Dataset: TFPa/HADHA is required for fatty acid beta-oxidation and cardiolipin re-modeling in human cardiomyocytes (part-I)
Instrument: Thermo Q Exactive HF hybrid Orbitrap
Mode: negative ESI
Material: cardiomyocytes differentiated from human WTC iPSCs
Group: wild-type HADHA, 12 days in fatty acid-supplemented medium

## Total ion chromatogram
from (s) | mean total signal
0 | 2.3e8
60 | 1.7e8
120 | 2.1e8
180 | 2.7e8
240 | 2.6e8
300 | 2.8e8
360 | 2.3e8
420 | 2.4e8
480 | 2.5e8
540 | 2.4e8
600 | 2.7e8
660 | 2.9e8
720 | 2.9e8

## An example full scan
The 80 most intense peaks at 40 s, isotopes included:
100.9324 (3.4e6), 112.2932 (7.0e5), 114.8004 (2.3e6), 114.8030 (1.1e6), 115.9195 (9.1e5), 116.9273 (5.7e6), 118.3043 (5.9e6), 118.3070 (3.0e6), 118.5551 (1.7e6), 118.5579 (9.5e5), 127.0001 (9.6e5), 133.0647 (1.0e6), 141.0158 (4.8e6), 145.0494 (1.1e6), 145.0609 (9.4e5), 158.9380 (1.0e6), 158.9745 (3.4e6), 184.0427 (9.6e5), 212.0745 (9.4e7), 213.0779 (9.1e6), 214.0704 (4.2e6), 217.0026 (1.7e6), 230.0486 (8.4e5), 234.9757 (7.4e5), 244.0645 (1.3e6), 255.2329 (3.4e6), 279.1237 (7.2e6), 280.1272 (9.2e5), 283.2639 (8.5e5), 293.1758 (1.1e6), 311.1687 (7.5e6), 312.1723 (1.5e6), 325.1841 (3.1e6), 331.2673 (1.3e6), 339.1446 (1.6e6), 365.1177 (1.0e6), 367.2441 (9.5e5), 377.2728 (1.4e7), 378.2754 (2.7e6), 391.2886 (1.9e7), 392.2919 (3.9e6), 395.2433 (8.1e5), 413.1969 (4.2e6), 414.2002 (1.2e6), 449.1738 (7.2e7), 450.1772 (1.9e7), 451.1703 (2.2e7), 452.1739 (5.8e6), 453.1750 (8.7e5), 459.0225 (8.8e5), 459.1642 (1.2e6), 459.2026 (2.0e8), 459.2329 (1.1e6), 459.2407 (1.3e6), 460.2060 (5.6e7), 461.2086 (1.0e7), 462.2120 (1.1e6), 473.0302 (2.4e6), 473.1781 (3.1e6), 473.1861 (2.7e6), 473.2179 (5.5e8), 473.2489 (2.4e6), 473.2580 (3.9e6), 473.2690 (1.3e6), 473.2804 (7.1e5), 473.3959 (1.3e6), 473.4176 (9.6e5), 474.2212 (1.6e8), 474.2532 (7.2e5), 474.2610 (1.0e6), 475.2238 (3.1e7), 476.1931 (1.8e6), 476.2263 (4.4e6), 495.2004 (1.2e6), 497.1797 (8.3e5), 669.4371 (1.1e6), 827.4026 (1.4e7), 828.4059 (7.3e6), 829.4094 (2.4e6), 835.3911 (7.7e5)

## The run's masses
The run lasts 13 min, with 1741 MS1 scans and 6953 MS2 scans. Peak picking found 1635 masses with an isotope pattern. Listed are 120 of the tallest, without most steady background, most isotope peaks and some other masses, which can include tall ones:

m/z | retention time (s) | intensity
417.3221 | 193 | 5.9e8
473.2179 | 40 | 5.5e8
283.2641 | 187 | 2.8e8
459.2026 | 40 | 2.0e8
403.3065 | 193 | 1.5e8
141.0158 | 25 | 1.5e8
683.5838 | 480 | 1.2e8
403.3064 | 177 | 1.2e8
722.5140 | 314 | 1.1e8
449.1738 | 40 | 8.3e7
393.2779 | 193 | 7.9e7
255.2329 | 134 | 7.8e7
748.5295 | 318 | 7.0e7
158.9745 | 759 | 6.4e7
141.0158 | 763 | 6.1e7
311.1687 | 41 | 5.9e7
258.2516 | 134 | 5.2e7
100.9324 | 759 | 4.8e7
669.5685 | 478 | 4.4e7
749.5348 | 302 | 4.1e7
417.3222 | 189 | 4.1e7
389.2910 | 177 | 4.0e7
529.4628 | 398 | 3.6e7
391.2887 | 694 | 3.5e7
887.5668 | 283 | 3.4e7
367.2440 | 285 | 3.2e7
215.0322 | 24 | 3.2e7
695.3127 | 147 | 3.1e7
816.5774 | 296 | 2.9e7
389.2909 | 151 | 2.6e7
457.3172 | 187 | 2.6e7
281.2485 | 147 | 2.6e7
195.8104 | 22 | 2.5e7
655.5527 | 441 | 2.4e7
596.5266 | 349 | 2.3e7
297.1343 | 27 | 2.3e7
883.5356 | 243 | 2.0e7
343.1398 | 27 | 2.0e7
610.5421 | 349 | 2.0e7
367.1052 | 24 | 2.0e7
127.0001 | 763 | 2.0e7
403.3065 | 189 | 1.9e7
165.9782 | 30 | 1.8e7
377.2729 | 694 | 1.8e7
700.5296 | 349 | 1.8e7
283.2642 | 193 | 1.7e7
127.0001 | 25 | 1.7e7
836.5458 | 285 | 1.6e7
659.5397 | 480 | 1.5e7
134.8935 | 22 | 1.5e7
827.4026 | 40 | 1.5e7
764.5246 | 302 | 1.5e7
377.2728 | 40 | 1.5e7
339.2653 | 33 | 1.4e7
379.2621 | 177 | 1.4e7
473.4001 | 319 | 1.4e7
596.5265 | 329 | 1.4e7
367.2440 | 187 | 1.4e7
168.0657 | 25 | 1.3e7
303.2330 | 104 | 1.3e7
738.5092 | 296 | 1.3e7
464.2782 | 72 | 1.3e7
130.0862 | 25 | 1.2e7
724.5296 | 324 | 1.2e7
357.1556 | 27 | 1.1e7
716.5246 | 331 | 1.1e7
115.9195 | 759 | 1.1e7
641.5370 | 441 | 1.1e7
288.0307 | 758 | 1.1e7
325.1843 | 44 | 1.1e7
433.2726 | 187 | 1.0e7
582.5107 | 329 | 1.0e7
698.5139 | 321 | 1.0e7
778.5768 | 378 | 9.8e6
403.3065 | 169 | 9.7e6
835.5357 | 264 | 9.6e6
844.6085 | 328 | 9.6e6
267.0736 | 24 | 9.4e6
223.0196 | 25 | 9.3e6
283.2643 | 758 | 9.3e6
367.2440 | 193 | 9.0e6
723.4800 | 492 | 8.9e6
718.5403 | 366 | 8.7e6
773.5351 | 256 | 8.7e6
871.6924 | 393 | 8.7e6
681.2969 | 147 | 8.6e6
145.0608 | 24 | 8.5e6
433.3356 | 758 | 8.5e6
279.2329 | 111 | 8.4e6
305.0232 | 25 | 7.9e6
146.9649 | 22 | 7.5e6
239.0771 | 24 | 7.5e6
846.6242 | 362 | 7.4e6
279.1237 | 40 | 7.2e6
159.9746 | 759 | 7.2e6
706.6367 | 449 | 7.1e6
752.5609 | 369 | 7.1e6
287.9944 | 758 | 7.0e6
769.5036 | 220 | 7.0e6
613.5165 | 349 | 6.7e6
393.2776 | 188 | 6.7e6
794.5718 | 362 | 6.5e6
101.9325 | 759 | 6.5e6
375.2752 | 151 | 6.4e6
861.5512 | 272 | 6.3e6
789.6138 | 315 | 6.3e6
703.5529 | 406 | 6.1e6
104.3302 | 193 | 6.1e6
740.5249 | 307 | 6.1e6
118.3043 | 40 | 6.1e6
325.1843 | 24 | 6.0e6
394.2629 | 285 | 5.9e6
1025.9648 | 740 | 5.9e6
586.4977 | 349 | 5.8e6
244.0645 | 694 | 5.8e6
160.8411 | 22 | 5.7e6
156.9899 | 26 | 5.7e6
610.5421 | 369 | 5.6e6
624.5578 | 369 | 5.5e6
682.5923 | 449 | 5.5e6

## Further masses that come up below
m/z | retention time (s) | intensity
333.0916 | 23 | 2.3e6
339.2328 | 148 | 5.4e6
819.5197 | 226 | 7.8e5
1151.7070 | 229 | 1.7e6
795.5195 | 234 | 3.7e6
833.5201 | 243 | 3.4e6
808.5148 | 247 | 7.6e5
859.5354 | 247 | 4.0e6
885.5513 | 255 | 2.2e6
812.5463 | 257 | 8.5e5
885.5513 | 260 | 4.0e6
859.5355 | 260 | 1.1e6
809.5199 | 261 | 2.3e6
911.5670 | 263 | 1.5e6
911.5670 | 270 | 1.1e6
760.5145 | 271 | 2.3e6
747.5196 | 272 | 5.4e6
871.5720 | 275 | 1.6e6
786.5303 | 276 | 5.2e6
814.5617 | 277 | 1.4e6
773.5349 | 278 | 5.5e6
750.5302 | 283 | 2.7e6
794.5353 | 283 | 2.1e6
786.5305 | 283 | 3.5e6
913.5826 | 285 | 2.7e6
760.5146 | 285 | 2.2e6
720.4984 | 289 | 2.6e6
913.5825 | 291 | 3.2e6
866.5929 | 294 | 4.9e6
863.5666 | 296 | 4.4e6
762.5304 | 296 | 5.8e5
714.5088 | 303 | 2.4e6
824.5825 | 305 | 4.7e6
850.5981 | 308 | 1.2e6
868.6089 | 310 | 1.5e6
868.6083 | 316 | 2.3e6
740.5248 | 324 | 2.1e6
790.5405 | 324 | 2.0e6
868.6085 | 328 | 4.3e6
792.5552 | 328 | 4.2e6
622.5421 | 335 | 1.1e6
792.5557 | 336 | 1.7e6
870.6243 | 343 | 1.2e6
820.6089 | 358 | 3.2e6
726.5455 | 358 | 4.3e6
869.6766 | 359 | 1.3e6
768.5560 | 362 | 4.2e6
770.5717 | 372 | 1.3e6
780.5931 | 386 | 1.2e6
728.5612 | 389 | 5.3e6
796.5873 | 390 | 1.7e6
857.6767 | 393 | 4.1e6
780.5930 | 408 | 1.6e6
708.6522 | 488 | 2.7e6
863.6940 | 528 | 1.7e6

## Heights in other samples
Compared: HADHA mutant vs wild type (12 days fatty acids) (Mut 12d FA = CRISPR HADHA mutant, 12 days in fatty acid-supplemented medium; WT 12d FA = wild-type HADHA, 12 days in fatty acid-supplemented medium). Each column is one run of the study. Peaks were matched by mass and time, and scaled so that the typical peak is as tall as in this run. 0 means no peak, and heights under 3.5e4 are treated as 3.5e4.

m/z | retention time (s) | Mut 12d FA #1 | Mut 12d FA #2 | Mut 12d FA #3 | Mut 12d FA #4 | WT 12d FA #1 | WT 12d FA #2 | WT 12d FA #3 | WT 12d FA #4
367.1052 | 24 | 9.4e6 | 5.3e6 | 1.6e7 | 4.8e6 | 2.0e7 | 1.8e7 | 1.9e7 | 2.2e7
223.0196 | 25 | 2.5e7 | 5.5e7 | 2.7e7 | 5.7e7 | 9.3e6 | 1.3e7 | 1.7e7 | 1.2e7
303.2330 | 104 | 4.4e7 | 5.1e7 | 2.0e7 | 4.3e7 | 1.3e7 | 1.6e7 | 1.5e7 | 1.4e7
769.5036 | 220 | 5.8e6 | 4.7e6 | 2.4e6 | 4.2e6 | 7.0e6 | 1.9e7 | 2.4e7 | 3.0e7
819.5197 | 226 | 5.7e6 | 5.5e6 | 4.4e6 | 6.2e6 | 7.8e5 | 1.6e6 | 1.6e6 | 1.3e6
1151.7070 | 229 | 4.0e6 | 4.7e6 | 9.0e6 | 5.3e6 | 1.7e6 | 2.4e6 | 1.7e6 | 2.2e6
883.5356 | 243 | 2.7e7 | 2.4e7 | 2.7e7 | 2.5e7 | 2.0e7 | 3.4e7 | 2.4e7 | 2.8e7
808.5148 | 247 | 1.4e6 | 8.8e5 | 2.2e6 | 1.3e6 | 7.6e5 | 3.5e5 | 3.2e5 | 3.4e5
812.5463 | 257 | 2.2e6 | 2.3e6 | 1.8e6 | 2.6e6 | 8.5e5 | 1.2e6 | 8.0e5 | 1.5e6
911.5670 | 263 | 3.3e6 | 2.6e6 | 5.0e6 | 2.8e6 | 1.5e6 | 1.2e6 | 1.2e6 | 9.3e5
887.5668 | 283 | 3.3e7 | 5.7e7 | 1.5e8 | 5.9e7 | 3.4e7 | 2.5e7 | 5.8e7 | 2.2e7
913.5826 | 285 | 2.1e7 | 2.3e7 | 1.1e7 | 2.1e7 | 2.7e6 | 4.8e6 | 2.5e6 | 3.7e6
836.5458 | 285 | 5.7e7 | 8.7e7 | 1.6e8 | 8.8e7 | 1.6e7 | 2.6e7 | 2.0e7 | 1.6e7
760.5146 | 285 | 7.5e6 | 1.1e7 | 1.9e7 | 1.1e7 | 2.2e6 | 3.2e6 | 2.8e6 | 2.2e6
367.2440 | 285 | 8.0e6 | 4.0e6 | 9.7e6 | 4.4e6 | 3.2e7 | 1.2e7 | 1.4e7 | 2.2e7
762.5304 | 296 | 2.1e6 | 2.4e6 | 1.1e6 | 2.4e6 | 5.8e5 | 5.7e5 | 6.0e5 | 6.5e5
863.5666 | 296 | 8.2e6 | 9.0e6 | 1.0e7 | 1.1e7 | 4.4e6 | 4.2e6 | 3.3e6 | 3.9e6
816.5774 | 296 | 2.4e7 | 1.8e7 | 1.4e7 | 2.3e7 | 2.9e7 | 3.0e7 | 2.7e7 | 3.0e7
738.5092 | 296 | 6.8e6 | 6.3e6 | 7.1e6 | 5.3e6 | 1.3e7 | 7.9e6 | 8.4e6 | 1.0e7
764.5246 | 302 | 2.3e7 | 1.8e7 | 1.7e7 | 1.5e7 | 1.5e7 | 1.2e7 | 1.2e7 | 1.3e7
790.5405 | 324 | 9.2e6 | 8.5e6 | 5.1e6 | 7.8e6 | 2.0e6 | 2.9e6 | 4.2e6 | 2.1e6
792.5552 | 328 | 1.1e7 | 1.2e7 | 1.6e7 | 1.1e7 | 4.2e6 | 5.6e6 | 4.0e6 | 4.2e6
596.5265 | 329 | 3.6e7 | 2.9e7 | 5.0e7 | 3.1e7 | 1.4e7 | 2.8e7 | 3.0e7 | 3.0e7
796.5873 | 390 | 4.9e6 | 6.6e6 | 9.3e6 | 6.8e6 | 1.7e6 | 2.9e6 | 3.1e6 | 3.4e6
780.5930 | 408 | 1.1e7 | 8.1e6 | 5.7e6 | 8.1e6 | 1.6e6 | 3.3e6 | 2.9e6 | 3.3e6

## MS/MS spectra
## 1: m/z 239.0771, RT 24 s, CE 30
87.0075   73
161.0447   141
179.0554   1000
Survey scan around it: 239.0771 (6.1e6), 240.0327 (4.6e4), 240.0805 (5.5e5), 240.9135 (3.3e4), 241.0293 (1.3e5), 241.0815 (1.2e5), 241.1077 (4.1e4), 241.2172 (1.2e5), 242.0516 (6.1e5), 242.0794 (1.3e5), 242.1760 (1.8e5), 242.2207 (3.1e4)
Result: [M+CH3COO]- of C6H12O6; probably myo-Inositol, OC1C(O)C(O)C(O)C(O)C1O or a near isomer.
Peak formulas, by exact mass:
- 161.0447: C6H9O5- (loss of C2H6O3)
- 179.0554: C6H11O6- (loss of C2H4O2)

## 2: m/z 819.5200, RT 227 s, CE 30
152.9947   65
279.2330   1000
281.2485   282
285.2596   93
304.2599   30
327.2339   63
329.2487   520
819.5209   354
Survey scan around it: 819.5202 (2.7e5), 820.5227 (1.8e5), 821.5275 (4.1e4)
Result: Lipid: PG 18:2_22:5 (C46H77O10P, [M-H]-). Chain lengths come from the fragments; sn-positions and double-bond positions are open.
Peak formulas, by exact mass:
- 279.2330: C18H31O2-
- 281.2485: C18H33O2-
- 285.2596: C21H33-
- 329.2487: C22H33O2-
- 819.5209: precursor

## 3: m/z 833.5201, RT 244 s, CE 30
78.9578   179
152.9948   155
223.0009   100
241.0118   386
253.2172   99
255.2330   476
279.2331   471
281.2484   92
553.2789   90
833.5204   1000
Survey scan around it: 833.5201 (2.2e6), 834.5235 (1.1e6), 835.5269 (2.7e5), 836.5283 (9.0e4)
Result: [M-H]- of PI 16:0_18:2, C43H79O13P (rule-based lipid annotation).
Peak formulas, by exact mass:
- 152.9948: C3H6O5P-
- 223.0009: C6H8O7P-
- 241.0118: C6H10O8P-
- 253.2172: C16H29O2-
- 255.2330: C16H31O2-
- 279.2331: C18H31O2-
- 281.2484: C18H33O2-
- 553.2789: C25H46O11P-
- 833.5204: precursor

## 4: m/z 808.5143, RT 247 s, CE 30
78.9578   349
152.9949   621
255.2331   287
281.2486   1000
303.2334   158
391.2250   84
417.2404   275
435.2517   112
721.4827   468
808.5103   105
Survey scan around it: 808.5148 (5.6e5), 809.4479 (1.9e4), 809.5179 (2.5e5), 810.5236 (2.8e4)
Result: PS 18:1_20:4, C44H76NO10P, [M-H]-; phosphatidylserine by its class-specific fragments. Chain lengths come from the fragments; sn-positions and double-bond positions are open.
Peak formulas, by exact mass:
- 152.9949: C3H6O5P-
- 255.2331: C16H31O2-
- 281.2486: C18H33O2-
- 303.2334: C20H31O2-
- 391.2250: C19H36O6P-
- 417.2404: C21H38O6P-
- 435.2517: C21H40O7P-
- 721.4827: C41H70O8P- (loss of C3H5NO2)
- 808.5103: precursor

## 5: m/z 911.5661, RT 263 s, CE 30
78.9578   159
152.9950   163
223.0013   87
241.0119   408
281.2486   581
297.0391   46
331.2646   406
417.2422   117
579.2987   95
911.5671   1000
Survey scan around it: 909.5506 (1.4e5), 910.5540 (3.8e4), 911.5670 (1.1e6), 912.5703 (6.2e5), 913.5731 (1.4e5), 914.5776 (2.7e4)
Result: Fragments are those of a phosphatidylinositol. Mass fits PI 18:1_22:4, C49H85O13P, as [M-H]-. Chain lengths come from the fragments; sn-positions and double-bond positions are open.
Peak formulas, by exact mass:
- 152.9950: C3H6O5P-
- 223.0013: C6H8O7P-
- 241.0119: C6H10O8P-
- 281.2486: C18H33O2-
- 331.2646: C22H35O2-
- 911.5671: precursor

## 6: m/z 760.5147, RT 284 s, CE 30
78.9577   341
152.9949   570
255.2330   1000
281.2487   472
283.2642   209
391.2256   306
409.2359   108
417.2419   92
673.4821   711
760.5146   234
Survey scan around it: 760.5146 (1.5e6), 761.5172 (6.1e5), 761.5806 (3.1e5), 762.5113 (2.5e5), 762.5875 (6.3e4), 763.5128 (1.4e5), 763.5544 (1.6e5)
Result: [M-H]- of PS 16:0_18:1, C40H76NO10P (rule-based lipid annotation). Double-bond positions are not determined.
Peak formulas, by exact mass:
- 152.9949: C3H6O5P-
- 255.2330: C16H31O2-
- 281.2487: C18H33O2-
- 283.2642: C18H35O2-
- 391.2256: C19H36O6P-
- 409.2359: C19H38O7P-
- 417.2419: C21H38O6P-
- 673.4821: C37H70O8P- (loss of C3H5NO2)
- 760.5146: precursor

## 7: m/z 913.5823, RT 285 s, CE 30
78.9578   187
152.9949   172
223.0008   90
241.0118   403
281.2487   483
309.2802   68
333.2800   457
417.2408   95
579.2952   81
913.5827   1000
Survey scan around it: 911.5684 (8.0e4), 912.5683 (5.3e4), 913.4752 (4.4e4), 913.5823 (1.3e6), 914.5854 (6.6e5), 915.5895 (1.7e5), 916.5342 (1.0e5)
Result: phosphatidylinositol; PI 18:1_22:3; C49H87O13P; [M-H]-.
Peak formulas, by exact mass:
- 152.9949: C3H6O5P-
- 223.0008: C6H8O7P-
- 241.0118: C6H10O8P-
- 281.2487: C18H33O2-
- 309.2802: C20H37O2-
- 333.2800: C22H37O2-
- 417.2408: C21H38O6P-
- 579.2952: C27H48O11P-
- 913.5827: precursor

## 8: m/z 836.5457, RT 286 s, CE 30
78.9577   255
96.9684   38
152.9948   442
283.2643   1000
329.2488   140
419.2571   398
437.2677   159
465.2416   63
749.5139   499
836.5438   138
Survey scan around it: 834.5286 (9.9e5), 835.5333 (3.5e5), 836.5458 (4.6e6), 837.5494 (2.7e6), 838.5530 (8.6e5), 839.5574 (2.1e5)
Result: PS 18:0_22:5, C46H80NO10P, [M-H]-; phosphatidylserine by its class-specific fragments. Chain lengths come from the fragments; sn-positions and double-bond positions are open.
Peak formulas, by exact mass:
- 152.9948: C3H6O5P-
- 283.2643: C18H35O2-
- 329.2488: C22H33O2-
- 419.2571: C21H40O6P-
- 437.2677: C21H42O7P-
- 465.2416: C25H38O6P-
- 749.5139: C43H74O8P- (loss of C3H5NO2)
- 836.5438: precursor

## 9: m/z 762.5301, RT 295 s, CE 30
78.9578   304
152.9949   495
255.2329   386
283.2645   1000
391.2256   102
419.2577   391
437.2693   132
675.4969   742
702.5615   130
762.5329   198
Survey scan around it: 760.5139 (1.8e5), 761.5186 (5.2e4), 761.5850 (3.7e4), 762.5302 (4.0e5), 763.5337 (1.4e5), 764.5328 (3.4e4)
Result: The fragments point to phosphatidylserine: PS 16:0_18:0, C40H78NO10P, [M-H]-.
Peak formulas, by exact mass:
- 152.9949: C3H6O5P-
- 255.2329: C16H31O2-
- 283.2645: C18H35O2-
- 391.2256: C19H36O6P-
- 419.2577: C21H40O6P-
- 675.4969: C37H72O8P- (loss of C3H5NO2)
- 762.5329: precursor

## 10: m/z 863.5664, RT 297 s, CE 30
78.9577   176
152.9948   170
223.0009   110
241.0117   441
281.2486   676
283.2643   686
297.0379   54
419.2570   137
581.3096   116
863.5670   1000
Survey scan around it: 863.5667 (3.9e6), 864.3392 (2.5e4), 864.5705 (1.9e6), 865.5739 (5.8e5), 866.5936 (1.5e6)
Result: The fragments point to phosphatidylinositol: PI 18:0_18:1, C45H85O13P, [M-H]-. Chain lengths come from the fragments; sn-positions and double-bond positions are open.
Peak formulas, by exact mass:
- 152.9948: C3H6O5P-
- 223.0009: C6H8O7P-
- 241.0117: C6H10O8P-
- 281.2486: C18H33O2-
- 283.2643: C18H35O2-
- 297.0379: C9H14O9P-
- 419.2570: C21H40O6P-
- 581.3096: C27H50O11P-
- 863.5670: precursor

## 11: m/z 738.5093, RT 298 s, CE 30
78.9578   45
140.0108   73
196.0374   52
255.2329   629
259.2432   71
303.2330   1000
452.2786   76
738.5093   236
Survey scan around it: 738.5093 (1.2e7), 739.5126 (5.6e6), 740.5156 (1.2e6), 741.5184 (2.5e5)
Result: The fragments point to phosphatidylethanolamine: PE 16:0_20:4, C41H74NO8P, [M-H]-.
Peak formulas, by exact mass:
- 140.0108: C2H7NO4P-
- 196.0374: C5H11NO5P-
- 255.2329: C16H31O2-
- 259.2432: C19H31-
- 303.2330: C20H31O2-
- 452.2786: C21H43NO7P-
- 738.5093: precursor

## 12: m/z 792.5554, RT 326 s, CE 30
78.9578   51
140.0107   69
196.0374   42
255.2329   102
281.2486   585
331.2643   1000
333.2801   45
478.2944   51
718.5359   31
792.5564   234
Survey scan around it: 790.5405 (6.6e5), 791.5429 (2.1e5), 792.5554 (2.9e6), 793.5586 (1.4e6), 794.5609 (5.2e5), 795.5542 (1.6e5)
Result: PE 18:1_22:4, C45H80NO8P, [M-H]-; phosphatidylethanolamine by its class-specific fragments. Chain lengths come from the fragments; sn-positions and double-bond positions are open.
Peak formulas, by exact mass:
- 196.0374: C5H11NO5P-
- 255.2329: C16H31O2-
- 281.2486: C18H33O2-
- 331.2643: C22H35O2-
- 333.2801: C22H37O2-
- 478.2944: C23H45NO7P-
- 792.5564: precursor

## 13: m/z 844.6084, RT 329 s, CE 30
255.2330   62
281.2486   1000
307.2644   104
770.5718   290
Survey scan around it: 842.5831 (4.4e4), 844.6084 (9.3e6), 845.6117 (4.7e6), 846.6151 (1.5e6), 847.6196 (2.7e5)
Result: Fragments are those of a phosphatidylcholine. Mass fits PC 18:1_18:1, C44H84NO8P, as [M+CH3COO]-. Double-bond positions are not determined.
Peak formulas, by exact mass:
- 255.2330: C16H31O2-
- 281.2486: C18H33O2-
- 307.2644: C20H35O2-
- 770.5718: C43H81NO8P- (loss of C3H6O2)

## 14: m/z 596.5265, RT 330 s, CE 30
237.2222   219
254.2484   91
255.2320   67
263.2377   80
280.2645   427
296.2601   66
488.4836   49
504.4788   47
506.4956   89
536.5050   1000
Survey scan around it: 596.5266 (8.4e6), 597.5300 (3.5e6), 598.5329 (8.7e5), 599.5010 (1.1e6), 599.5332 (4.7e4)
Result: C34H67NO3, seen as [M+CH3COO]-: Cer 34:1;O2. Sum composition; the individual chains are not resolved. (ceramide).
Peak formulas, by exact mass:
- 237.2222: C16H29O-
- 254.2484: C16H32NO-
- 255.2320: C16H31O2-
- 263.2377: C18H31O-
- 280.2645: C18H34NO-
- 488.4836: C33H62NO- (loss of C3H8O4)
- 504.4788: C33H62NO2- (loss of C3H8O3)
- 506.4956: C33H64NO2- (loss of C3H6O3)
- 536.5050: C34H66NO3- (loss of C2H4O2)

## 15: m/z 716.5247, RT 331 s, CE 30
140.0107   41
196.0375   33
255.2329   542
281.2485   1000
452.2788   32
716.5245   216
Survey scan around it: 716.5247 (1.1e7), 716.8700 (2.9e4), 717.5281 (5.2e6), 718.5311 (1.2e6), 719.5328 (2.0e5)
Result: Lipid: PE 16:0_18:1 (C39H76NO8P, [M-H]-). Chain lengths come from the fragments; sn-positions and double-bond positions are open.
Peak formulas, by exact mass:
- 255.2329: C16H31O2-
- 281.2485: C18H33O2-
- 716.5245: precursor

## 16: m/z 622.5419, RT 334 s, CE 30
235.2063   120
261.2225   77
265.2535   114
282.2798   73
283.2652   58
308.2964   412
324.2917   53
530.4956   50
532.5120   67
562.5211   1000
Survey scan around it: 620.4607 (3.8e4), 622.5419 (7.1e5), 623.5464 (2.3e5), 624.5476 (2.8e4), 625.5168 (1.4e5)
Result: A weak lead: Cer 36:2;O2, C36H69NO3, [M+CH3COO]-.
Peak formulas, by exact mass:
- 235.2063: C16H27O-
- 261.2225: C18H29O-
- 265.2535: C18H33O-
- 282.2798: C18H36NO-
- 308.2964: C20H38NO-
- 324.2917: C20H38NO2-
- 530.4956: C35H64NO2- (loss of C3H8O3)
- 562.5211: C36H68NO3- (loss of C2H4O2)

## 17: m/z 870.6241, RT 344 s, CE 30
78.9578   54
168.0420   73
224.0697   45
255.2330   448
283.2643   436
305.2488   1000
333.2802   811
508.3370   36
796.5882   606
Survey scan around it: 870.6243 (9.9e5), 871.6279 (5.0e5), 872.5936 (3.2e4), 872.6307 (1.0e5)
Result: [M+CH3COO]- of PC 38:3, C46H86NO8P (rule-based lipid annotation).
Peak formulas, by exact mass:
- 224.0697: C7H15NO5P-
- 255.2330: C16H31O2-
- 283.2643: C18H35O2-
- 305.2488: C20H33O2-
- 333.2802: C22H37O2-
- 796.5882: C45H83NO8P- (loss of C3H6O2)

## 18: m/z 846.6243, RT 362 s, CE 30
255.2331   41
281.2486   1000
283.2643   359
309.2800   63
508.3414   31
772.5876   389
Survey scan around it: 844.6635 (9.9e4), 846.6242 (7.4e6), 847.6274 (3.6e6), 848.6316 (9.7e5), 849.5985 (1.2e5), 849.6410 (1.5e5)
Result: Lipid: PC 18:0_18:1 (C44H86NO8P, [M+CH3COO]-).
Peak formulas, by exact mass:
- 255.2331: C16H31O2-
- 281.2486: C18H33O2-
- 283.2643: C18H35O2-
- 309.2800: C20H37O2-
- 772.5876: C43H83NO8P- (loss of C3H6O2)

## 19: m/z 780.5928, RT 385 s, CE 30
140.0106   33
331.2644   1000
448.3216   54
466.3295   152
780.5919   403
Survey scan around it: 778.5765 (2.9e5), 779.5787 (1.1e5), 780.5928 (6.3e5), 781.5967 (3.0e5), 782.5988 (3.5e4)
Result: Likely the lipid PE O-40:4 (C45H84NO7P, [M-H]-).
Peak formulas, by exact mass:
- 331.2644: C22H35O2-
- 466.3295: C23H49NO6P-
- 780.5919: precursor

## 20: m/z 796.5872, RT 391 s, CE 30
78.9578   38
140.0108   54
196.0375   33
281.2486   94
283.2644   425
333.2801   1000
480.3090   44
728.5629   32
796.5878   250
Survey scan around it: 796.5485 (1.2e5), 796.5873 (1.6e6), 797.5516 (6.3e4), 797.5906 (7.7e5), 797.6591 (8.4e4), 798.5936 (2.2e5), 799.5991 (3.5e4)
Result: PE 18:0_22:3, C45H84NO8P, [M-H]-; phosphatidylethanolamine by its class-specific fragments.
Peak formulas, by exact mass:
- 140.0108: C2H7NO4P-
- 281.2486: C18H33O2-
- 283.2644: C18H35O2-
- 333.2801: C22H37O2-
- 480.3090: C23H47NO7P-
- 796.5878: precursor

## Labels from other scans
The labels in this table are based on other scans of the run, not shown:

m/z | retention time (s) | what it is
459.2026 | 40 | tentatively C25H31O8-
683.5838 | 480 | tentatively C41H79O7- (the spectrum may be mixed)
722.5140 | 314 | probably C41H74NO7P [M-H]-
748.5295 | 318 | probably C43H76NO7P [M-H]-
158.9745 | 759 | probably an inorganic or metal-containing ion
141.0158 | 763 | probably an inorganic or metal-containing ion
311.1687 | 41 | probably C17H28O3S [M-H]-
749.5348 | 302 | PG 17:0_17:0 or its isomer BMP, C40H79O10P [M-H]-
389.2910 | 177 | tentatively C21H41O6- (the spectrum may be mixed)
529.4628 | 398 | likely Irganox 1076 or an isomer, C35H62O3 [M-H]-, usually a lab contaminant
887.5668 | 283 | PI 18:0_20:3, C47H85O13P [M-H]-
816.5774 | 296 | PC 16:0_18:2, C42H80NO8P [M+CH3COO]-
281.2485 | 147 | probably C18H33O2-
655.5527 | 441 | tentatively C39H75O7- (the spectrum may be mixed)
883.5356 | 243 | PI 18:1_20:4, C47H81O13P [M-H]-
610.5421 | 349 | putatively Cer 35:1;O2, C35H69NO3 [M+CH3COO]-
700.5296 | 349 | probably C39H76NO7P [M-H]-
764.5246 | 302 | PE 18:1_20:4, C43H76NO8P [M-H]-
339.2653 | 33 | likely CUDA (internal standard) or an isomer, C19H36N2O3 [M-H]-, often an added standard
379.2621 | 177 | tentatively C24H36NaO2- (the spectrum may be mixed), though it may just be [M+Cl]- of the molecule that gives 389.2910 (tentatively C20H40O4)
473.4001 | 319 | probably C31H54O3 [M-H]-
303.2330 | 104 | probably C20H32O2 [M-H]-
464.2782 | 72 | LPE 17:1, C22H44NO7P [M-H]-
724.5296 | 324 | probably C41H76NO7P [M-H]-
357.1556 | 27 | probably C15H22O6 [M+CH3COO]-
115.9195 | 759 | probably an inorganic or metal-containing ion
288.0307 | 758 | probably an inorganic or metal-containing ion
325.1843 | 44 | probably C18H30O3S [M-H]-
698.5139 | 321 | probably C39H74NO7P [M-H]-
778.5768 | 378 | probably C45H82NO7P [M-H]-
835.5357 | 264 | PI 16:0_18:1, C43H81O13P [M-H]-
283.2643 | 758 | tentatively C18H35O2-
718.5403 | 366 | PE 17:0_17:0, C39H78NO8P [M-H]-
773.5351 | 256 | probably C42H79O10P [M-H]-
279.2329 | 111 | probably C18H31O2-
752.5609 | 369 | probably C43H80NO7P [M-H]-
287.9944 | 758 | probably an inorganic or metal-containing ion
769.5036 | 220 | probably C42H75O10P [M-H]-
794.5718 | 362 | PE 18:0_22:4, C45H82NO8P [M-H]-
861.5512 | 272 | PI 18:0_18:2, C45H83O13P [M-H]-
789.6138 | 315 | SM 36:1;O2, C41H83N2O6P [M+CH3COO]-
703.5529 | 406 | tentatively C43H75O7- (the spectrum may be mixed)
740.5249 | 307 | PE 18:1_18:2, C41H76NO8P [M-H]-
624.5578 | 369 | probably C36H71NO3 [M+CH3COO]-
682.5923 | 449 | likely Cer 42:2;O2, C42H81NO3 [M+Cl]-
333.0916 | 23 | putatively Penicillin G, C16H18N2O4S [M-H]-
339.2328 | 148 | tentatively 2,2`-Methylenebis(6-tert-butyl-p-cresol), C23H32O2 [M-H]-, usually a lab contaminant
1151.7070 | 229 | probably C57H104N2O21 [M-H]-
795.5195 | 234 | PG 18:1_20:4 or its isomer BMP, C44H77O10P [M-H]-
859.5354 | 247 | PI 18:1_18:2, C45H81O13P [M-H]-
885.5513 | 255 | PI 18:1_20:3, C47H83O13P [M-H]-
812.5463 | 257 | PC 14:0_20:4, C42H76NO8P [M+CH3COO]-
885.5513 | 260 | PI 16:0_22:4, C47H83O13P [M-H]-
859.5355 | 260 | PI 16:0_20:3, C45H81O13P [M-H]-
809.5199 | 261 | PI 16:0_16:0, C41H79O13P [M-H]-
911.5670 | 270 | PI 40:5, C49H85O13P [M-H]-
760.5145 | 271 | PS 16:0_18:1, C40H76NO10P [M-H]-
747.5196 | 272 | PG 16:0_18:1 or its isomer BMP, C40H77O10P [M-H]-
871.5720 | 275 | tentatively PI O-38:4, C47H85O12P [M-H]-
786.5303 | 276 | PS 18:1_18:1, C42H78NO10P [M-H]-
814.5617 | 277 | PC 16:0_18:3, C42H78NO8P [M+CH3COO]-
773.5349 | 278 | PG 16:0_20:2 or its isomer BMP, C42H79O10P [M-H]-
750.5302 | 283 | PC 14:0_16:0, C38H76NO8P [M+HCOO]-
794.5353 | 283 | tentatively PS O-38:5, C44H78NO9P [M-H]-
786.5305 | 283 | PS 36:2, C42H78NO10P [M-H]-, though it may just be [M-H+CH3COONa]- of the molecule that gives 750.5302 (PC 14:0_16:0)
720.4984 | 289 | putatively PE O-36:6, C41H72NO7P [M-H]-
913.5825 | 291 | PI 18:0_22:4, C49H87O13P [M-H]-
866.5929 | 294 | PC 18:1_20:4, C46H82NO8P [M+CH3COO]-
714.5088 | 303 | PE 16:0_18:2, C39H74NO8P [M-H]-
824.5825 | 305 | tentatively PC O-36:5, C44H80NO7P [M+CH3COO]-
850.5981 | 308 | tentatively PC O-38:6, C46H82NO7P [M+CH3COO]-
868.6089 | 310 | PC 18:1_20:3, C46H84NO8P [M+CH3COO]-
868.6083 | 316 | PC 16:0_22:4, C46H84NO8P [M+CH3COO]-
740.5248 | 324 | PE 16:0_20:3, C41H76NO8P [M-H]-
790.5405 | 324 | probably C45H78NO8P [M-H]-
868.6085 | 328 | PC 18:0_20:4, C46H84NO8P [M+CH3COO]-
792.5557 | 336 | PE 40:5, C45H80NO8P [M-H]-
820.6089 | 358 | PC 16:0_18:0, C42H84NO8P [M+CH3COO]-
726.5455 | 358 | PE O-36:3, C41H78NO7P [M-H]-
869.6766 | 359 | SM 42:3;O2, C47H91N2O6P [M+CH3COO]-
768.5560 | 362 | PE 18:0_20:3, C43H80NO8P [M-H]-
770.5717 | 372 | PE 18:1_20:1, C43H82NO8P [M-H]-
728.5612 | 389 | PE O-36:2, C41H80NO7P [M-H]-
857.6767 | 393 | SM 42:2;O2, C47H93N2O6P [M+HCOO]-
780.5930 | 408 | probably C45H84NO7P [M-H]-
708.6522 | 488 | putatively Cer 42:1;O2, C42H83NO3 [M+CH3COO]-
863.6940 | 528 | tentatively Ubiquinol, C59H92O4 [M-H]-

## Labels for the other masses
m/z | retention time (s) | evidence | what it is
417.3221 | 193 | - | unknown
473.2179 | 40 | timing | probably [M+CH3COO]- of the molecule that gives 459.2026 (tentatively C24H30O6)
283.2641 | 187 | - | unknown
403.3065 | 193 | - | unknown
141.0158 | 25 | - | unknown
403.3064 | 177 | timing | probably [M+CH3COO]- of the molecule that gives 389.2910 (tentatively C20H40O4)
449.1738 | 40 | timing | probably [M+Cl]- of the molecule that gives 459.2026 (tentatively C24H30O6)
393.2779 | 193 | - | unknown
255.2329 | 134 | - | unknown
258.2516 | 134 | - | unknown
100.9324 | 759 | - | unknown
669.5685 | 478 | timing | probably [M+HCOO]- of the molecule that gives 683.5838 (tentatively C39H76O5)
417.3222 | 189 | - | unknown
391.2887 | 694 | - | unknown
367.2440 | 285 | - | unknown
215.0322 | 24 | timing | probably [M+Cl]- of the molecule that gives 239.0771 (likely myo-Inositol or an isomer)
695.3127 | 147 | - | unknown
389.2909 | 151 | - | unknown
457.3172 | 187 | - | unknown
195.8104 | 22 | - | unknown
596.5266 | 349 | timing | probably [M+HCOO]- of the molecule that gives 610.5421 (putatively Cer 35:1;O2)
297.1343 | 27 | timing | probably [M-H]- of the molecule that gives 357.1556 (C15H22O6)
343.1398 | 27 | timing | probably [M+HCOO]- of the molecule that gives 357.1556 (C15H22O6)
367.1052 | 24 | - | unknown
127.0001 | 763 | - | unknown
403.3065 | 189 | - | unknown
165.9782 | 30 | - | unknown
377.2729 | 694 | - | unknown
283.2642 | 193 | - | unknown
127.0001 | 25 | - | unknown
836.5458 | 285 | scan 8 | PS 18:0_22:5, C46H80NO10P [M-H]-
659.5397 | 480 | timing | probably [M+Cl]- of the molecule that gives 683.5838 (tentatively C39H76O5)
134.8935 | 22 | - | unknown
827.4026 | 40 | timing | probably [2M-H]- of the molecule that gives 459.2026 (tentatively C24H30O6)
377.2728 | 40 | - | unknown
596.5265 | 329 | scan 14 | putatively Cer 34:1;O2, C34H67NO3 [M+CH3COO]-
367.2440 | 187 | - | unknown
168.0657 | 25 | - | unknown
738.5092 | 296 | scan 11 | PE 16:0_20:4, C41H74NO8P [M-H]-
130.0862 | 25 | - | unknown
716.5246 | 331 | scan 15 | PE 16:0_18:1, C39H76NO8P [M-H]-
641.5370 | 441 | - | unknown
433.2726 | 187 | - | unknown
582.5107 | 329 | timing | probably [M+HCOO]- of the molecule that gives 596.5265 (putatively Cer 34:1;O2)
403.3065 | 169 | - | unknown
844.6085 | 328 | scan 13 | PC 18:1_18:1, C44H84NO8P [M+CH3COO]-
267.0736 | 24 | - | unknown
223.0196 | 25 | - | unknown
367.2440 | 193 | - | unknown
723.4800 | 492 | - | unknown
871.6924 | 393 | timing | probably [M+CH3COO]- of the molecule that gives 857.6767 (SM 42:2;O2)
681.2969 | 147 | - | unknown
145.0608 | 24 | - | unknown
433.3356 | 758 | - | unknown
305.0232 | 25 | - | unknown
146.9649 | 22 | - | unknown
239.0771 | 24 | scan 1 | likely myo-Inositol or an isomer, C6H12O6 [M+CH3COO]-
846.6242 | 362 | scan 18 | PC 18:0_18:1, C44H86NO8P [M+CH3COO]-
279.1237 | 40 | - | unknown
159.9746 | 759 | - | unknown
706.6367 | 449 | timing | probably [M+CH3COO]- of the molecule that gives 682.5923 (likely Cer 42:2;O2)
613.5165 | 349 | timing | probably [M+NO3]- of the molecule that gives 610.5421 (putatively Cer 35:1;O2)
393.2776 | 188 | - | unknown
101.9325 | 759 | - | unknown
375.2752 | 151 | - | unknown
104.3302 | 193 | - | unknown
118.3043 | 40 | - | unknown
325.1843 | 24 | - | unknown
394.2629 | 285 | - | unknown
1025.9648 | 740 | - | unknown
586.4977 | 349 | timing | probably [M+Cl]- of the molecule that gives 610.5421 (putatively Cer 35:1;O2)
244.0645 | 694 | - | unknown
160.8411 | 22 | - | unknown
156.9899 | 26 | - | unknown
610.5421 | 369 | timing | probably [M+HCOO]- of the molecule that gives 624.5578 (C36H71NO3)
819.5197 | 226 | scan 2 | PG 18:2_22:5 or its isomer BMP, C46H77O10P [M-H]-
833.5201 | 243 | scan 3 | PI 16:0_18:2, C43H79O13P [M-H]-
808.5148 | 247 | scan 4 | PS 18:1_20:4, C44H76NO10P [M-H]-
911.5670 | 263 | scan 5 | PI 18:1_22:4, C49H85O13P [M-H]-
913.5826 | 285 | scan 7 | PI 18:1_22:3, C49H87O13P [M-H]-
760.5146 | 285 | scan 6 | PS 16:0_18:1, C40H76NO10P [M-H]-
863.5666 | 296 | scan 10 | PI 18:0_18:1, C45H85O13P [M-H]-
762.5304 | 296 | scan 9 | PS 16:0_18:0, C40H78NO10P [M-H]-
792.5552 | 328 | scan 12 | PE 18:1_22:4, C45H80NO8P [M-H]-
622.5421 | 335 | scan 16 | tentatively Cer 36:2;O2, C36H69NO3 [M+CH3COO]-
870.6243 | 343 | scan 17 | PC 38:3, C46H86NO8P [M+CH3COO]-
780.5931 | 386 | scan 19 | likely PE O-40:4, C45H84NO7P [M-H]-
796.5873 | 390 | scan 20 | PE 18:0_22:3, C45H84NO8P [M-H]-

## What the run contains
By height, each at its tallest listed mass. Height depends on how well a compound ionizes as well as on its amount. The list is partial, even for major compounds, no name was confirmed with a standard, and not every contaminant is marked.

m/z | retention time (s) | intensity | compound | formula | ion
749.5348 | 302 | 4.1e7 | PG 17:0_17:0 or its isomer BMP | C40H79O10P | [M-H]-
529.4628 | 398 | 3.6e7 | likely Irganox 1076 or an isomer, usually a lab contaminant | C35H62O3 | [M-H]-
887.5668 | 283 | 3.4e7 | PI 18:0_20:3 | C47H85O13P | [M-H]-
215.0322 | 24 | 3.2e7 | likely myo-Inositol or an isomer | C6H12O6 | probably [M+Cl]-
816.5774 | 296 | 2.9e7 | PC 16:0_18:2 | C42H80NO8P | [M+CH3COO]-
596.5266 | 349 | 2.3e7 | putatively Cer 35:1;O2 | C35H69NO3 | probably [M+HCOO]-
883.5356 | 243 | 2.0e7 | PI 18:1_20:4 | C47H81O13P | [M-H]-
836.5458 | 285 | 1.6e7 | PS 18:0_22:5 | C46H80NO10P | [M-H]-
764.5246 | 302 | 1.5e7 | PE 18:1_20:4 | C43H76NO8P | [M-H]-
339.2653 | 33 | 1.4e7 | likely CUDA (internal standard) or an isomer, often an added standard | C19H36N2O3 | [M-H]-
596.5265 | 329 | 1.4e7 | putatively Cer 34:1;O2 | C34H67NO3 | [M+CH3COO]-
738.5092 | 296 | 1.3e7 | PE 16:0_20:4 | C41H74NO8P | [M-H]-
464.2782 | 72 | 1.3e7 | LPE 17:1 | C22H44NO7P | [M-H]-
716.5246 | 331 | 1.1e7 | PE 16:0_18:1 | C39H76NO8P | [M-H]-
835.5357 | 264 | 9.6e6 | PI 16:0_18:1 | C43H81O13P | [M-H]-
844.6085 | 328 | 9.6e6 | PC 18:1_18:1 | C44H84NO8P | [M+CH3COO]-
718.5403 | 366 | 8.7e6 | PE 17:0_17:0 | C39H78NO8P | [M-H]-
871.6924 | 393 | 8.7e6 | SM 42:2;O2 | C47H93N2O6P | probably [M+CH3COO]-
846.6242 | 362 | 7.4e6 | PC 18:0_18:1 | C44H86NO8P | [M+CH3COO]-
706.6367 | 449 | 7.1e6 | likely Cer 42:2;O2 | C42H81NO3 | probably [M+CH3COO]-
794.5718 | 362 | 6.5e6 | PE 18:0_22:4 | C45H82NO8P | [M-H]-
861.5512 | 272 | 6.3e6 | PI 18:0_18:2 | C45H83O13P | [M-H]-
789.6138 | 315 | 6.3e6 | SM 36:1;O2 | C41H83N2O6P | [M+CH3COO]-
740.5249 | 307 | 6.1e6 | PE 18:1_18:2 | C41H76NO8P | [M-H]-
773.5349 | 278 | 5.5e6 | PG 16:0_20:2 or its isomer BMP | C42H79O10P | [M-H]-
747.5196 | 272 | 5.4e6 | PG 16:0_18:1 or its isomer BMP | C40H77O10P | [M-H]-
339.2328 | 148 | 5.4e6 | tentatively 2,2`-Methylenebis(6-tert-butyl-p-cresol), usually a lab contaminant | C23H32O2 | [M-H]-
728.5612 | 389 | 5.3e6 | PE O-36:2 | C41H80NO7P | [M-H]-
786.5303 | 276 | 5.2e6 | PS 18:1_18:1 | C42H78NO10P | [M-H]-
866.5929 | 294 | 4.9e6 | PC 18:1_20:4 | C46H82NO8P | [M+CH3COO]-
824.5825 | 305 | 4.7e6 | tentatively PC O-36:5 | C44H80NO7P | [M+CH3COO]-
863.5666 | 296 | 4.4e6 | PI 18:0_18:1 | C45H85O13P | [M-H]-
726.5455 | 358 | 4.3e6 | PE O-36:3 | C41H78NO7P | [M-H]-
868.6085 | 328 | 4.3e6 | PC 18:0_20:4 | C46H84NO8P | [M+CH3COO]-
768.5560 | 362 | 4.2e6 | PE 18:0_20:3 | C43H80NO8P | [M-H]-
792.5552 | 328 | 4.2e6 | PE 18:1_22:4 | C45H80NO8P | [M-H]-
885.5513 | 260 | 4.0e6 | PI 16:0_22:4 | C47H83O13P | [M-H]-
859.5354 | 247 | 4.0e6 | PI 18:1_18:2 | C45H81O13P | [M-H]-
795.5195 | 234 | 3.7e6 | PG 18:1_20:4 or its isomer BMP | C44H77O10P | [M-H]-
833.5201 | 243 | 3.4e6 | PI 16:0_18:2 | C43H79O13P | [M-H]-
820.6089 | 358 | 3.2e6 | PC 16:0_18:0 | C42H84NO8P | [M+CH3COO]-
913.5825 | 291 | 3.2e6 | PI 18:0_22:4 | C49H87O13P | [M-H]-
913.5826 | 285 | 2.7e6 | PI 18:1_22:3 | C49H87O13P | [M-H]-
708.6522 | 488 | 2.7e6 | putatively Cer 42:1;O2 | C42H83NO3 | [M+CH3COO]-
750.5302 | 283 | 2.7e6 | PC 14:0_16:0 | C38H76NO8P | [M+HCOO]-
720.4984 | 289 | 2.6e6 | putatively PE O-36:6 | C41H72NO7P | [M-H]-
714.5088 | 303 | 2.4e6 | PE 16:0_18:2 | C39H74NO8P | [M-H]-
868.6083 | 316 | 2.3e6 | PC 16:0_22:4 | C46H84NO8P | [M+CH3COO]-
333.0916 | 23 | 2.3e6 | putatively Penicillin G | C16H18N2O4S | [M-H]-
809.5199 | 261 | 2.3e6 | PI 16:0_16:0 | C41H79O13P | [M-H]-
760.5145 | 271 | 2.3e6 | PS 16:0_18:1 | C40H76NO10P | [M-H]-
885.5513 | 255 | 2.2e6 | PI 18:1_20:3 | C47H83O13P | [M-H]-
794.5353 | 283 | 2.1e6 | tentatively PS O-38:5 | C44H78NO9P | [M-H]-
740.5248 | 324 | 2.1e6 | PE 16:0_20:3 | C41H76NO8P | [M-H]-
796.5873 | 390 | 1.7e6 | PE 18:0_22:3 | C45H84NO8P | [M-H]-
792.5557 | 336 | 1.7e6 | PE 40:5 | C45H80NO8P | [M-H]-
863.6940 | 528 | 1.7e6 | tentatively Ubiquinol | C59H92O4 | [M-H]-
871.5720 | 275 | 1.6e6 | tentatively PI O-38:4 | C47H85O12P | [M-H]-
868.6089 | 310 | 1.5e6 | PC 18:1_20:3 | C46H84NO8P | [M+CH3COO]-
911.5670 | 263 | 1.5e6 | PI 18:1_22:4 | C49H85O13P | [M-H]-
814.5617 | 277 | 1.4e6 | PC 16:0_18:3 | C42H78NO8P | [M+CH3COO]-
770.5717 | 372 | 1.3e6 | PE 18:1_20:1 | C43H82NO8P | [M-H]-
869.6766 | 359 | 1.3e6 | SM 42:3;O2 | C47H91N2O6P | [M+CH3COO]-
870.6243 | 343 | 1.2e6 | PC 38:3 | C46H86NO8P | [M+CH3COO]-
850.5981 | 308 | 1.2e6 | tentatively PC O-38:6 | C46H82NO7P | [M+CH3COO]-
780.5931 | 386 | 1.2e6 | likely PE O-40:4 | C45H84NO7P | [M-H]-
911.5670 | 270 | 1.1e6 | PI 40:5 | C49H85O13P | [M-H]-
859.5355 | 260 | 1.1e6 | PI 16:0_20:3 | C45H81O13P | [M-H]-
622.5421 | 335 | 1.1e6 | tentatively Cer 36:2;O2 | C36H69NO3 | [M+CH3COO]-

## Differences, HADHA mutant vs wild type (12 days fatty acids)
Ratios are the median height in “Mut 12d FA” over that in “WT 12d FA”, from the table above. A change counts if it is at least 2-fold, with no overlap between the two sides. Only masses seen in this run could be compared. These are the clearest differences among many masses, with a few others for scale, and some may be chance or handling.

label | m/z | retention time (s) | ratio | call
PI 18:1_22:3, C49H87O13P [M-H]- | 913.5826 | 285 | 6.6 | higher in Mut 12d FA
PS 18:0_22:5, C46H80NO10P [M-H]- | 836.5458 | 285 | 4.9 | higher in Mut 12d FA
PS 16:0_18:1, C40H76NO10P [M-H]- | 760.5146 | 285 | 4.4 | higher in Mut 12d FA
PS 18:1_20:4, C44H76NO10P [M-H]- | 808.5148 | 247 | 3.9 | higher in Mut 12d FA
PG 18:2_22:5 or its isomer BMP, C46H77O10P [M-H]- | 819.5197 | 226 | 3.9 | higher in Mut 12d FA
PS 16:0_18:0, C40H78NO10P [M-H]- | 762.5304 | 296 | 3.8 | higher in Mut 12d FA
unknown | 223.0196 | 25 | 3.3 | higher in Mut 12d FA
probably C45H78NO8P [M-H]- | 790.5405 | 324 | 3.3 | higher in Mut 12d FA
probably C20H32O2 [M-H]- | 303.2330 | 104 | 3 | higher in Mut 12d FA
PE 18:1_22:4, C45H80NO8P [M-H]- | 792.5552 | 328 | 2.7 | higher in Mut 12d FA
probably C45H84NO7P [M-H]- | 780.5930 | 408 | 2.6 | higher in Mut 12d FA
probably C57H104N2O21 [M-H]- | 1151.7070 | 229 | 2.6 | higher in Mut 12d FA
PI 18:1_22:4, C49H85O13P [M-H]- | 911.5670 | 263 | 2.5 | higher in Mut 12d FA
PI 18:0_18:1, C45H85O13P [M-H]- | 863.5666 | 296 | 2.3 | higher in Mut 12d FA
PE 18:0_22:3, C45H84NO8P [M-H]- | 796.5873 | 390 | 2.2 | higher in Mut 12d FA
PC 14:0_20:4, C42H76NO8P [M+CH3COO]- | 812.5463 | 257 | 2.2 | higher in Mut 12d FA
PI 18:0_20:3, C47H85O13P [M-H]- | 887.5668 | 283 | 1.97 | no clear change
PE 18:1_20:4, C43H76NO8P [M-H]- | 764.5246 | 302 | 1.4 | no clear change
putatively Cer 34:1;O2, C34H67NO3 [M+CH3COO]- | 596.5265 | 329 | 1.2 | no clear change
PI 18:1_20:4, C47H81O13P [M-H]- | 883.5356 | 243 | 1 | no clear change
PE 16:0_20:4, C41H74NO8P [M-H]- | 738.5092 | 296 | 0.71 | no clear change
PC 16:0_18:2, C42H80NO8P [M+CH3COO]- | 816.5774 | 296 | 0.69 | no clear change
unknown | 367.1052 | 24 | 0.38 | lower in Mut 12d FA
unknown | 367.2440 | 285 | 0.34 | lower in Mut 12d FA
probably C42H75O10P [M-H]- | 769.5036 | 220 | 0.21 | lower in Mut 12d FA

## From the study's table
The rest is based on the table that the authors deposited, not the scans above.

Title: Phospholipids and free fatty acids in human iPSC-derived cardiomyocytes after 12 days of fatty acid supplementation

Cardiomyocytes were differentiated from the WTC human induced pluripotent stem cell line and enriched by lactate selection. They were then cultured for 12 days in insulin-containing medium supplemented with oleate, linoleate, palmitate and L-carnitine, a fatty acid challenge meant to push the cells toward mitochondrial fatty acid beta-oxidation. These are the wild-type cells, with intact HADHA, the alpha subunit of the mitochondrial trifunctional protein that carries out the later steps of long-chain fatty acid oxidation. Lipids were extracted with methanol and MTBE and profiled by untargeted reversed-phase LC-MS/MS.

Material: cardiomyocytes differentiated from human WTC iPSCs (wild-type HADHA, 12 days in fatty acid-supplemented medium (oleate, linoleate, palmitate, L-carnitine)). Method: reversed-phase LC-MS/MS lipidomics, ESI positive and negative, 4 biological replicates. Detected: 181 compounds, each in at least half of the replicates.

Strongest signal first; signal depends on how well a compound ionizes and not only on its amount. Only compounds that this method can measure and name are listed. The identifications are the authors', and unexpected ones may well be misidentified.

- PC 34:1
- PC 34:2
- PC 36:4
- PC 32:0
- PC 36:3
- PC 38:4
- PC 36:2
- PC 36:1
- PE 18:0_20:4
- PC P-36:4 or PC O-36:5
- PC 38:5
- PC 32:1
- PC 30:0
- PC P-36:3 or PC O-36:4
- PC P-38:5 or PC O-38:6
- PC 34:0
- PE 18:1_20:3
- PC O-32:1
- PC O-32:0
- PC P-38:4 or PC O-38:5
- PC 38:3
- PE 18:1_20:4
- PE 16:0_18:1
- PC 34:3
- PE 18:0_20:3
- PC O-38:5
- PE 16:0_20:4
- PC P-34:2 or PC O-34:3
- PE 18:1_18:1
- PC 38:6
- PE 18:1_18:2
- PE 18:0_22:4
- PE O-38:3
- PC 40:4
- PC 16:0_20:3
- PC O-38:4
- PC 32:2
- PC P-38:3 or PC O-38:4
- PE 18:1_22:4
- PC 18:1_20:2
- PC 34:4
- PC 36:5
- PC P-34:1 or PC O-34:2
- PC 40:5
- PC 38:2
- PC O-34:0
- PE 18:0_22:3
- PE 18:0_22:5
- PE 16:0_18:2
- PC 18:1_22:4
- PC 18:0_20:3
- PE 18:0_22:6
- PC 16:0_16:0
- LPC 16:0
- PE 36:3
- PC 40:6
- PC 16:0_16:2
- PE O-40:4
- PC 35:1
- PC 16:1_22:4
- PE 18:1_20:1
- PC 33:1
- PC 32:3
- PC 40:7
- PC 31:0
- LPC 18:0
- PC P-38:2 or PC O-38:3
- PC 18:1_22:3
- PC 16:0_16:1
- PE 16:0_16:0
- PE 18:0_20:1
- PE 18:0_20:5
- PC 38:1
- PC 18:0_22:3
- PC 37:4
- PE O-40:6 or PE P-40:5
- PE 16:0_18:3
- PC P-36:1 or PC O-36:2
- PC P-40:5 or PC O-40:6
- PC 33:0
- PC 14:0_16:1
- PC 16:0_16:3
- PC P-36:5 or PC O-36:6
- PC 36:0
- PE 16:0_22:6
- PC 40:8
- PC 28:0
- PC 16:1_16:2
- PC 33:2
- PC 18:1_22:2
- PC 35:2
- PE 16:0_16:2
- PC P-32:1 or PC O-32:2
- PE 22:1_20:4
- PE 18:1_22:1
- PC P-40:4 or PC O-40:5
- PC 35:4
- PE 18:0_20:2
- LPC 18:1
- PC 17:0_18:1
- PC 22:3_20:4
- PE 16:0_16:1
- PC P-38:6 or PC O-38:7
- PC 42:5
- PC 22:1_20:4
- LPC P-16:0 or LPC O-16:1
- PE 18:0_22:2
- PC O-40:8
- PC P-40:6 or PC O-40:7
- LPC O-16:0
- PC 42:6
- PE 18:1_24:1
- PE 34:2
- PE 16:0_20:5
- PE 24:0_18:1
- PC 35:3
- PC P-40:3 or PC O-40:4
- LPE 18:0
- PC P-42:5 or PC O-42:6
- LPC 20:4
- PC 31:1
- PC 38:7
- PC 22:4_22:4
- PC 42:10
- LPC P-18:0 or LPC O-18:1
- LPC 18:2
- PC P-42:4 or PC O-42:5
- PC 36:6
- PE 18:1_22:3
- LPE 20:4
- PC 30:2
- PC 37:5
- LPC 16:1
- LPC 20:0
- LPE 16:0
- PC 16:0_9:0;CHO
- PC P-42:3 or PC O-42:4
- PC P-44:4 or PC O-44:5
- LPC 14:0
- LPC 20:2
- LPE 22:4
- LPC 20:3
- LPC 15:0
- PC O-44:6
- LPC 22:4
- LPC 22:5
- LPE 18:2
- LPC 22:6
- PC 37:3
- PC 39:6
- PC O-40:7
- LPC 18:3
- LPC 20:5
- LPE 22:6
- FA 17:0
- FA 15:0
- FA 18:0
- FA 18:1
- Dihomo-gamma-linolenic acid
- DHA
- FA 12:0
- FA 18:3
- FA 22:0
- Palmitoleic acid
- FA 20:3
- FA 20:2
- FA 22:3
- FA 22:1
- Undecanoic acid
- EPA
- FA 18:2
- Octanoic acid
- FA 10:0
- FA 22:2
- FA 20:0
- FA 20:1
- Arachidonic acid
- FA 14:1
- FA 19:0
- FA 16:0
- FA 14:0

Phosphatidylcholines lead the list, above all PC 34:1, PC 34:2 and PC 36:4, with arachidonate-containing PE 18:0_20:4 the most prominent phosphatidylethanolamine; ether-linked PC species are also well represented. The list spans phosphatidylcholines, phosphatidylethanolamines, their lyso forms and free fatty acids. The cultures were enriched for cardiomyocytes but not pure, so other differentiated cell types contribute. The replicates are repeat cultures derived from a single iPSC line, and so from one donor.